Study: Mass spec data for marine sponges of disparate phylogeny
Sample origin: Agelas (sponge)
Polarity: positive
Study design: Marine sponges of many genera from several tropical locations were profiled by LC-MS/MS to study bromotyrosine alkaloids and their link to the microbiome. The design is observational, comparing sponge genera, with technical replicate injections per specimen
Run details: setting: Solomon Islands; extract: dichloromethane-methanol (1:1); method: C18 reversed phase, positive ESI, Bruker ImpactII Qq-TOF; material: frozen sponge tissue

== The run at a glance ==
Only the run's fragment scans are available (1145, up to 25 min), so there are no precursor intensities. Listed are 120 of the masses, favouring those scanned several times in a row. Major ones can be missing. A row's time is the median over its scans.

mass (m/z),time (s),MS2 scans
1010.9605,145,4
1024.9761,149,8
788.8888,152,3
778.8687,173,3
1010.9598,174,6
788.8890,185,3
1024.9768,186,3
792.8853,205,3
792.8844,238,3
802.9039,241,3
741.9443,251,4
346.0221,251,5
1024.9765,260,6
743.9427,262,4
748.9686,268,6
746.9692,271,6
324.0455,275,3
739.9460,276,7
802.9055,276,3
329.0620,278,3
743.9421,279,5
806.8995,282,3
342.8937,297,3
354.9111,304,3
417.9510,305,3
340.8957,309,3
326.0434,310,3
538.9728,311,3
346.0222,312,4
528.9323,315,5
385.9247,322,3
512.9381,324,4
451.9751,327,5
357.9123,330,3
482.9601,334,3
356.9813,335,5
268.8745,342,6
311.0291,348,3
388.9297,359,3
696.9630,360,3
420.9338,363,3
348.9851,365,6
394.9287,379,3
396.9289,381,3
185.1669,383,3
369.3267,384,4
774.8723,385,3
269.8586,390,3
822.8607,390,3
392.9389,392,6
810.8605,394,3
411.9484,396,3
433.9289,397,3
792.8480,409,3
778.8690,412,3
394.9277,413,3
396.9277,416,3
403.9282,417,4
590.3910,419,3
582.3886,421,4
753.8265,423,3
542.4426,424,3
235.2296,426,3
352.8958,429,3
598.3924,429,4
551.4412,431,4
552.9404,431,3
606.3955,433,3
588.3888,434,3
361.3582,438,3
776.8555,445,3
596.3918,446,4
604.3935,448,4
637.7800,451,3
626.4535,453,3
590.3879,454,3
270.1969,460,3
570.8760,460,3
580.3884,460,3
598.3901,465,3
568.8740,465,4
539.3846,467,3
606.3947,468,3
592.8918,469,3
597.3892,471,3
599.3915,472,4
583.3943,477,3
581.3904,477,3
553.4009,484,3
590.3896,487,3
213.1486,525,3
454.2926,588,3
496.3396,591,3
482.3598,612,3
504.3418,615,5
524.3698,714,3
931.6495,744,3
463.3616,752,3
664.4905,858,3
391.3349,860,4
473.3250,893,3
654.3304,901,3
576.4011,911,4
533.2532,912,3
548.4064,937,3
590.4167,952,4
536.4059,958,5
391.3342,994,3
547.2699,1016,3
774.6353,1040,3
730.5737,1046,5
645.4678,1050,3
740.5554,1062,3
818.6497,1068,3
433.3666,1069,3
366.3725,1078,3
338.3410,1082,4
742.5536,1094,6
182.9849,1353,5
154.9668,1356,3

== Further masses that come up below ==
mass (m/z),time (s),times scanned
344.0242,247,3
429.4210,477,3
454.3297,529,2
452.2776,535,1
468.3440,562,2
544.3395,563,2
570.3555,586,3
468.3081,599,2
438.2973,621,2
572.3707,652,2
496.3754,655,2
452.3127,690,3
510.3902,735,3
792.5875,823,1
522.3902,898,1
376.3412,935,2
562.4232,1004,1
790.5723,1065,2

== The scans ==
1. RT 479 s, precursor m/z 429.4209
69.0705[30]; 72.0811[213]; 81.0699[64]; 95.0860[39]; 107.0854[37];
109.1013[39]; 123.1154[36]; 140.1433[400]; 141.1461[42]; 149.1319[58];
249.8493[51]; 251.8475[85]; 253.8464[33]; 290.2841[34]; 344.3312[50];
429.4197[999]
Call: [M+H]+ of C29H52N2; a weak lead is CC(C)=CCNCCCCN(CC=C(C)C)CC1C(C)=CCC2C(C)(C)CCCC12C or something close to it. Confidence 0.53.
Fragment ions: 429.4197 = precursor | 344.3312 = C24H42N+ loss of C5H11N | 290.2841 = C20H36N+ loss of C9H17N | 149.1319 = C11H17+ | 140.1433 = C9H18N+ | 109.1013 = C8H13+ | 107.0854 = C8H11+ | 95.0860 = C7H11+ | 81.0699 = C6H9+ | 72.0811 = C4H10N+ | 69.0705 = C5H9+
Candidates for C29H52N2 [M+H]+, with the chance of each: 45% CC(C)=CCNCCCCN(CC=C(C)C)CC1C(C)=CCC2C(C)(C)CCCC12C | 55% something else

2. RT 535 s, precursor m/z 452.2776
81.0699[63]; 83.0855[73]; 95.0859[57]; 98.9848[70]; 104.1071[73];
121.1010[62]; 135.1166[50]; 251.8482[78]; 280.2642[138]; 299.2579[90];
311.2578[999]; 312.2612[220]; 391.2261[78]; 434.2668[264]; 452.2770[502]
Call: LPE 16:1, C21H42NO7P, [M+H]+; lysophosphatidylethanolamine by its class-specific fragments.
Fragment ions: 452.2770 = precursor | 434.2668 = C21H41NO6P+ loss of H2O | 311.2578 = C19H35O3+ loss of C2H8NO4P | 299.2579 = C18H35O3+ loss of C3H8NO4P | 280.2642 = C18H34NO+ loss of C3H9O6P | 135.1166 = C10H15+ | 121.1010 = C9H13+ | 98.9848 = H4O4P+ | 95.0859 = C7H11+ | 83.0855 = C6H11+ | 81.0699 = C6H9+

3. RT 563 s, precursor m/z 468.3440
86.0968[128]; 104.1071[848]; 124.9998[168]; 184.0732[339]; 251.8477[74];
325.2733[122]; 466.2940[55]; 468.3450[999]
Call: Likely the lipid LPC O-15:0 (C23H50NO6P, [M+H]+). Confidence 0.80.
Fragment ions: 468.3450 = precursor | 325.2733 = C20H37O3+ | 184.0732 = C5H15NO4P+ | 124.9998 = C2H6O4P+ | 104.1071 = C5H14NO+ | 86.0968 = C5H12N+

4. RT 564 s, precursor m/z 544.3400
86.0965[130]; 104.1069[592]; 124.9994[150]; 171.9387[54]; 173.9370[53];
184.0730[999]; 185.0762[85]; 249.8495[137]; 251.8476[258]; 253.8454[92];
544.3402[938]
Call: lysophosphatidylcholine; LPC 20:4; C28H50NO7P; [M+H]+.
Fragment ions: 544.3402 = precursor | 184.0730 = C5H15NO4P+ | 124.9994 = C2H6O4P+ | 104.1069 = C5H14NO+ | 86.0965 = C5H12N+

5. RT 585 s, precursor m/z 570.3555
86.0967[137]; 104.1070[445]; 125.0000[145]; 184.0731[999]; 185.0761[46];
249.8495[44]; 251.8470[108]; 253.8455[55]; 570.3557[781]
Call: LPC 22:5, C30H52NO7P, [M+H]+; lysophosphatidylcholine by its class-specific fragments.
Fragment ions: 570.3557 = precursor | 184.0731 = C5H15NO4P+ | 125.0000 = C2H6O4P+ | 104.1070 = C5H14NO+ | 86.0967 = C5H12N+

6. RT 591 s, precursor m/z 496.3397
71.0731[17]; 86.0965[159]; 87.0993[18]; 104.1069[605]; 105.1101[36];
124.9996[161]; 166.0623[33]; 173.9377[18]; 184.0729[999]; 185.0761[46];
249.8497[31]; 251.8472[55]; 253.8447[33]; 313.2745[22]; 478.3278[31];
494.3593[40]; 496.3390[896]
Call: Level 3: LPC 16:0 | C24H50NO7P | [M+H]+.
Fragment ions: 496.3390 = precursor | 184.0729 = C5H15NO4P+ | 124.9996 = C2H6O4P+ | 104.1069 = C5H14NO+ | 86.0965 = C5H12N+

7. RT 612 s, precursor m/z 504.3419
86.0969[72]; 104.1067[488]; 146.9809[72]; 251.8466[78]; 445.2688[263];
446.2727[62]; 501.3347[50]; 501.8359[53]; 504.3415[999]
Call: A weak lead: LPC O-16:0, C24H52NO6P, [M+Na]+. Confidence 0.63.
Fragment ions: 504.3415 = precursor | 445.2688 = C21H43NaO6P+ loss of C3H9N | 146.9809 = C2H5NaO4P+ | 104.1067 = C5H14NO+ | 86.0969 = C5H12N+

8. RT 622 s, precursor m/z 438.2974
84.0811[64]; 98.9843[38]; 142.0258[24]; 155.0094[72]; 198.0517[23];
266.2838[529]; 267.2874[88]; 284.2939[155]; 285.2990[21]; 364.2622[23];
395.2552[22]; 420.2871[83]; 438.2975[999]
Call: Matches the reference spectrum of LPE O-16:1: C21H44NO6P, ion [M+H]+. The chain is known only by its carbons and double bonds.
Fragment ions: 438.2975 = precursor | 420.2871 = C21H43NO5P+ loss of H2O | 364.2622 = C18H39NO4P+ loss of C3H6O2 | 284.2939 = C18H38NO+ loss of C3H7O5P | 266.2838 = C18H36N+ loss of C3H9O6P | 198.0517 = C5H13NO5P+ | 155.0094 = C3H8O5P+ | 142.0258 = C2H9NO4P+ | 98.9843 = H4O4P+ | 84.0811 = C5H10N+

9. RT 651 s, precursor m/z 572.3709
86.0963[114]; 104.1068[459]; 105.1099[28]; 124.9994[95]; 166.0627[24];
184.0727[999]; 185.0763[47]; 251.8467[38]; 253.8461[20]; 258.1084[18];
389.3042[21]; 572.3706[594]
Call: lysophosphatidylcholine; LPC 22:4; C30H54NO7P; [M+H]+.
Fragment ions: 572.3706 = precursor | 184.0727 = C5H15NO4P+ | 124.9994 = C2H6O4P+ | 104.1068 = C5H14NO+ | 86.0963 = C5H12N+

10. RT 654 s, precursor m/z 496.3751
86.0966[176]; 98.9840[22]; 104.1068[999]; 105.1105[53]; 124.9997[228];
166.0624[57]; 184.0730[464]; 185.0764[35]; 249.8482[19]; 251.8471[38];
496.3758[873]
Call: Likely the lipid LPC O-17:0 (C25H54NO6P, [M+H]+). Confidence 0.79.
Fragment ions: 496.3758 = precursor | 184.0730 = C5H15NO4P+ | 166.0624 = C5H13NO3P+ | 124.9997 = C2H6O4P+ | 104.1068 = C5H14NO+ | 86.0966 = C5H12N+

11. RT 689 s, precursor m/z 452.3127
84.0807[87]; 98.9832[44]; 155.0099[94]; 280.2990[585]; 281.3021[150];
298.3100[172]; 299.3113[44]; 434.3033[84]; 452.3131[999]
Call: A weak lead: LPE O-17:1, C22H46NO6P, [M+H]+. Confidence 0.64.
Fragment ions: 452.3131 = precursor | 434.3033 = C22H45NO5P+ loss of H2O | 298.3100 = C19H40NO+ loss of C3H7O5P | 280.2990 = C19H38N+ loss of C3H9O6P | 155.0099 = C3H8O5P+ | 98.9832 = H4O4P+ | 84.0807 = C5H10N+

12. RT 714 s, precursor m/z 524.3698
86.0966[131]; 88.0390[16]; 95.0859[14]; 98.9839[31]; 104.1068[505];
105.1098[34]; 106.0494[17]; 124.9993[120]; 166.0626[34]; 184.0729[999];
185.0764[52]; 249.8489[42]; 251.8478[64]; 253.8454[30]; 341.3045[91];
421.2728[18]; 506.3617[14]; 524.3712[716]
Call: Level 3: LPC 18:0 | C26H54NO7P | [M+H]+. The spectrum gives chain length, not branching or attachment site.
Fragment ions: 524.3712 = precursor | 341.3045 = C21H41O3+ loss of C5H14NO4P | 184.0729 = C5H15NO4P+ | 124.9993 = C2H6O4P+ | 104.1068 = C5H14NO+ | 86.0966 = C5H12N+

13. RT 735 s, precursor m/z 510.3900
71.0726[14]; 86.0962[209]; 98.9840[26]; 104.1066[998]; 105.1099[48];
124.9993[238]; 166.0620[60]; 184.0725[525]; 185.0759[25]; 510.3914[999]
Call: LPC O-18:0, C26H56NO6P, [M+H]+ (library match). (ether lysophosphatidylcholine).
Fragment ions: 510.3914 = precursor | 184.0725 = C5H15NO4P+ | 166.0620 = C5H13NO3P+ | 124.9993 = C2H6O4P+ | 104.1066 = C5H14NO+ | 98.9840 = H4O4P+ | 86.0962 = C5H12N+

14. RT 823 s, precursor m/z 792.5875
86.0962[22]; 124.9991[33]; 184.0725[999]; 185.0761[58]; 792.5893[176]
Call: Likely the lipid PC O-38:6 (C46H82NO7P, [M+H]+). Confidence 0.87.
Fragment ions: 792.5893 = precursor | 184.0725 = C5H15NO4P+

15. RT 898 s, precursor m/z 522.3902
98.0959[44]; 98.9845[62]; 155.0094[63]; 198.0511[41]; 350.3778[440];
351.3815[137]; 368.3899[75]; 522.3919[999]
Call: A weak lead: LPE O-22:1, C27H56NO6P, [M+H]+. A better scan would help confirm this. Confidence 0.67.
Fragment ions: 522.3919 = precursor | 368.3899 = C24H50NO+ loss of C3H7O5P | 350.3778 = C24H48N+ loss of C3H9O6P | 155.0094 = C3H8O5P+ | 98.9845 = H4O4P+ | 98.0959 = C6H12N+

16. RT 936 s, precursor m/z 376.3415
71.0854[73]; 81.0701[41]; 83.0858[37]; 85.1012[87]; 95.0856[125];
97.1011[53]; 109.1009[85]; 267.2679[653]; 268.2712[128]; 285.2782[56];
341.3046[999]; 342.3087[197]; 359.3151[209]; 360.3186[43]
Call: Level 3: C21H42O4 | [M+NH4]+ | MG 18:0 or isomer.
Fragment ions: 341.3046 = C21H41O3+ loss of H2O + NH3 | 285.2782 = C18H37O2+ loss of C3H9NO2 | 109.1009 = C8H13+ | 97.1011 = C7H13+ | 95.0856 = C7H11+ | 85.1012 = C6H13+ | 83.0858 = C6H11+ | 81.0701 = C6H9+ | 71.0854 = C5H11+

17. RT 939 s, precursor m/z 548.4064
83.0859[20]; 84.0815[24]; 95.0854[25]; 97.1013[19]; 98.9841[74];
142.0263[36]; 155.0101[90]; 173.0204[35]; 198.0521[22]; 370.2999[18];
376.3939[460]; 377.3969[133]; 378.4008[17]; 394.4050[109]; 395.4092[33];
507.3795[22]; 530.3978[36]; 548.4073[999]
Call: Likely the lipid LPE O-24:2 (C29H58NO6P, [M+H]+). Confidence 0.79.
Fragment ions: 548.4073 = precursor | 530.3978 = C29H57NO5P+ loss of H2O | 507.3795 = C27H56O6P+ loss of C2H3N | 394.4050 = C26H52NO+ loss of C3H7O5P | 376.3939 = C26H50N+ loss of C3H9O6P | 198.0521 = C5H13NO5P+ | 173.0204 = C3H10O6P+ | 155.0101 = C3H8O5P+ | 142.0263 = C2H9NO4P+ | 98.9841 = H4O4P+ | 97.1013 = C7H13+ | 95.0854 = C7H11+ | 84.0815 = C5H10N+ | 83.0859 = C6H11+

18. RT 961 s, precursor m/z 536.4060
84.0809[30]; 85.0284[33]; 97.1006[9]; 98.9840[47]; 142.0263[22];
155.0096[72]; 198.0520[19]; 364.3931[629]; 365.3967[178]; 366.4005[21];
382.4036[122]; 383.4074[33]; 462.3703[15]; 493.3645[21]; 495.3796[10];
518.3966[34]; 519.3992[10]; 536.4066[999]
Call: A weak lead: LPE O-23:1, C28H58NO6P, [M+H]+. Confidence 0.74.
Fragment ions: 536.4066 = precursor | 518.3966 = C28H57NO5P+ loss of H2O | 382.4036 = C25H52NO+ loss of C3H7O5P | 364.3931 = C25H50N+ loss of C3H9O6P | 155.0096 = C3H8O5P+ | 98.9840 = H4O4P+ | 85.0284 = C4H5O2+ | 84.0809 = C5H10N+

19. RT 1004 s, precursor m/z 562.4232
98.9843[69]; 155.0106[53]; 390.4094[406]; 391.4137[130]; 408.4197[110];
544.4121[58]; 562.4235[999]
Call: A weak lead: LPE O-25:2, C30H60NO6P, [M+H]+. Confidence 0.79.
Fragment ions: 562.4235 = precursor | 544.4121 = C30H59NO5P+ loss of H2O | 408.4197 = C27H54NO+ loss of C3H7O5P | 390.4094 = C27H52N+ loss of C3H9O6P | 155.0106 = C3H8O5P+ | 98.9843 = H4O4P+

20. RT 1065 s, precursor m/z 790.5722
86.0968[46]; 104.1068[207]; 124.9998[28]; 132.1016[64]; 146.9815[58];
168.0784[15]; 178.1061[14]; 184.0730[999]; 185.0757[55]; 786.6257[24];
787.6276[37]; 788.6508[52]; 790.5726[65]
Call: Likely the lipid PC O-38:7 (C46H80NO7P, [M+H]+). Confidence 0.89.
Fragment ions: 790.5726 = precursor | 184.0730 = C5H15NO4P+ | 132.1016 = C6H14NO2+ | 104.1068 = C5H14NO+ | 86.0968 = C5H12N+

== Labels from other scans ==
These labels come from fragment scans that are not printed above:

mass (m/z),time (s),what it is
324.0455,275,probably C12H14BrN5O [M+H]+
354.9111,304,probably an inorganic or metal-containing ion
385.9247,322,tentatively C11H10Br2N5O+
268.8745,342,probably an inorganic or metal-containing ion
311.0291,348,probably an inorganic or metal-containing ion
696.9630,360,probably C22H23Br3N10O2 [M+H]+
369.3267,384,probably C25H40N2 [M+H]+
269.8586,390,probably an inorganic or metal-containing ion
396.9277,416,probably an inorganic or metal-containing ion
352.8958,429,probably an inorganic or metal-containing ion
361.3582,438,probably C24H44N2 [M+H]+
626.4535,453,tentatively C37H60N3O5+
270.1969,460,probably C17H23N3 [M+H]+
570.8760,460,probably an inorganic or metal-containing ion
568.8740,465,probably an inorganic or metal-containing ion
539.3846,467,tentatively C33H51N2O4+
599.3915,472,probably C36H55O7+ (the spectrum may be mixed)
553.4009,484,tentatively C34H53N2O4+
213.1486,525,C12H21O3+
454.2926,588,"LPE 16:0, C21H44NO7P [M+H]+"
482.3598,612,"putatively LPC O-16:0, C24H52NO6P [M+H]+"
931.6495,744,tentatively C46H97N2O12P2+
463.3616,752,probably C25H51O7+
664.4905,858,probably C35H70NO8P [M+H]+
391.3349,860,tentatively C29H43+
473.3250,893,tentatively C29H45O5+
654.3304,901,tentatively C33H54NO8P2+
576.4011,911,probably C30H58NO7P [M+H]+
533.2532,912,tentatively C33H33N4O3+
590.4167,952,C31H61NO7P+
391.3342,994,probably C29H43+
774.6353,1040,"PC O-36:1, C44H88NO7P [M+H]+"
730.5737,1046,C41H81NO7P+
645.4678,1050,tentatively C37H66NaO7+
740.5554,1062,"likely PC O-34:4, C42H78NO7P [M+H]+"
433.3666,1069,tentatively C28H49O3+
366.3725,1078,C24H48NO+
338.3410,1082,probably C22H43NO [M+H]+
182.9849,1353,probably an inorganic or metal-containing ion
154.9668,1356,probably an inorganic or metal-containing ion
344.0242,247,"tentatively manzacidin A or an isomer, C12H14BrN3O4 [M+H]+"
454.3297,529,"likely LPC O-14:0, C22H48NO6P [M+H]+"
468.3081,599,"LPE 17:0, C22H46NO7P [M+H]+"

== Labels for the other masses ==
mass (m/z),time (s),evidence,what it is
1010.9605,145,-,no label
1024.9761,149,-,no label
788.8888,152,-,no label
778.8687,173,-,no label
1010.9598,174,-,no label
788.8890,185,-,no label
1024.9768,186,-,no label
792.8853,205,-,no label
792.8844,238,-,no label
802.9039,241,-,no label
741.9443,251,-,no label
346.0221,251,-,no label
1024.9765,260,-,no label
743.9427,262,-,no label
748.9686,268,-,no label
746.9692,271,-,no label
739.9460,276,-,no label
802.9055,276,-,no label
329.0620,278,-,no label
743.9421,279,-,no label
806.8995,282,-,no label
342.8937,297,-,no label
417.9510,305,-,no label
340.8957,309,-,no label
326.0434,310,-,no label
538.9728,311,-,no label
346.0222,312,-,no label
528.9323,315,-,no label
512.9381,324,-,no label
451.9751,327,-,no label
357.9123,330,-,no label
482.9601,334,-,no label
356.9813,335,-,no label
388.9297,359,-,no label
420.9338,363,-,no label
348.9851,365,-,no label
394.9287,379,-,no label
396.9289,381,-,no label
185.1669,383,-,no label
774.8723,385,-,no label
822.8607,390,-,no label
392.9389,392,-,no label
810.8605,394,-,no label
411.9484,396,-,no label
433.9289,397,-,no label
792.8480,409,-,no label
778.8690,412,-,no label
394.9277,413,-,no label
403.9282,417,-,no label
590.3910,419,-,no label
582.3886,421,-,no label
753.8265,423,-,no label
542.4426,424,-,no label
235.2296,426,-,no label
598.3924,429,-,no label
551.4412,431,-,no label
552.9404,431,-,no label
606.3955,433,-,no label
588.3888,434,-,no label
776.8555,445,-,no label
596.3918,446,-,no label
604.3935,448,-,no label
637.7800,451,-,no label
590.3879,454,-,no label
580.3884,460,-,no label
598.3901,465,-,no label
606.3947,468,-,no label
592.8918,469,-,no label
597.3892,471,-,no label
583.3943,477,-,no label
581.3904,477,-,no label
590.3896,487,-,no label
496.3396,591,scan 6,"LPC 16:0, C24H50NO7P [M+H]+"
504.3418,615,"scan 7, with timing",probably [M+Na]+ of the molecule that gives 482.3598 (putatively LPC O-16:0)
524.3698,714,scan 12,"LPC 18:0, C26H54NO7P [M+H]+"
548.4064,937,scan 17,"likely LPE O-24:2, C29H58NO6P [M+H]+"
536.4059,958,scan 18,"tentatively LPE O-23:1, C28H58NO6P [M+H]+"
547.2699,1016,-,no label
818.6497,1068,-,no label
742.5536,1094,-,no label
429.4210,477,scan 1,"tentatively CC(C)=CCNCCCCN(CC=C(C)C)CC1C(C)=CCC2C(C)(C)CCCC12C or an isomer, C29H52N2 [M+H]+"
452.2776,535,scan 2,"LPE 16:1, C21H42NO7P [M+H]+"
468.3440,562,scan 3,"likely LPC O-15:0, C23H50NO6P [M+H]+"
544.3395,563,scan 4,"LPC 20:4, C28H50NO7P [M+H]+"
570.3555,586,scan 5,"LPC 22:5, C30H52NO7P [M+H]+"
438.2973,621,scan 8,"putatively LPE O-16:1, C21H44NO6P [M+H]+"
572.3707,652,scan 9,"LPC 22:4, C30H54NO7P [M+H]+"
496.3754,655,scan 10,"likely LPC O-17:0, C25H54NO6P [M+H]+"
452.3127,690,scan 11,"tentatively LPE O-17:1, C22H46NO6P [M+H]+"
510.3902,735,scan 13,"putatively LPC O-18:0, C26H56NO6P [M+H]+"
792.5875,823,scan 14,"likely PC O-38:6, C46H82NO7P [M+H]+"
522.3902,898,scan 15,"tentatively LPE O-22:1, C27H56NO6P [M+H]+"
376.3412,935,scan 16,"tentatively MG 18:0 or an isomer, C21H42O4 [M+NH4]+"
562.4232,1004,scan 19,"tentatively LPE O-25:2, C30H60NO6P [M+H]+"
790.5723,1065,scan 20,"likely PC O-38:7, C46H80NO7P [M+H]+"

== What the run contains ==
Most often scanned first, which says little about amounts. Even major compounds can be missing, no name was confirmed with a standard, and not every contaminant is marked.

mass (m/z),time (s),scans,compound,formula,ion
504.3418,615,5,putatively LPC O-16:0,C24H52NO6P,probably [M+Na]+
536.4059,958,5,tentatively LPE O-23:1,C28H58NO6P,[M+H]+
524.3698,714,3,LPC 18:0,C26H54NO7P,[M+H]+
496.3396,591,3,LPC 16:0,C24H50NO7P,[M+H]+
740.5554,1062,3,likely PC O-34:4,C42H78NO7P,[M+H]+
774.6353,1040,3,PC O-36:1,C44H88NO7P,[M+H]+
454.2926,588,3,LPE 16:0,C21H44NO7P,[M+H]+
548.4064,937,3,likely LPE O-24:2,C29H58NO6P,[M+H]+
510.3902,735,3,putatively LPC O-18:0,C26H56NO6P,[M+H]+
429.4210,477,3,tentatively CC(C)=CCNCCCCN(CC=C(C)C)CC1C(C)=CCC2C(C)(C)CCCC12C or an isomer,C29H52N2,[M+H]+
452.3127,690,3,tentatively LPE O-17:1,C22H46NO6P,[M+H]+
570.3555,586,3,LPC 22:5,C30H52NO7P,[M+H]+
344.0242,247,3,tentatively manzacidin A or an isomer,C12H14BrN3O4,[M+H]+
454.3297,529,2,likely LPC O-14:0,C22H48NO6P,[M+H]+
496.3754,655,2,likely LPC O-17:0,C25H54NO6P,[M+H]+
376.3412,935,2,tentatively MG 18:0 or an isomer,C21H42O4,[M+NH4]+
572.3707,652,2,LPC 22:4,C30H54NO7P,[M+H]+
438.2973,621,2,putatively LPE O-16:1,C21H44NO6P,[M+H]+
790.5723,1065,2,likely PC O-38:7,C46H80NO7P,[M+H]+
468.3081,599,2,LPE 17:0,C22H46NO7P,[M+H]+
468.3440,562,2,likely LPC O-15:0,C23H50NO6P,[M+H]+
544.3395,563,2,LPC 20:4,C28H50NO7P,[M+H]+
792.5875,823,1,likely PC O-38:6,C46H82NO7P,[M+H]+
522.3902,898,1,tentatively LPE O-22:1,C27H56NO6P,[M+H]+
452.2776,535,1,LPE 16:1,C21H42NO7P,[M+H]+
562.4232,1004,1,tentatively LPE O-25:2,C30H60NO6P,[M+H]+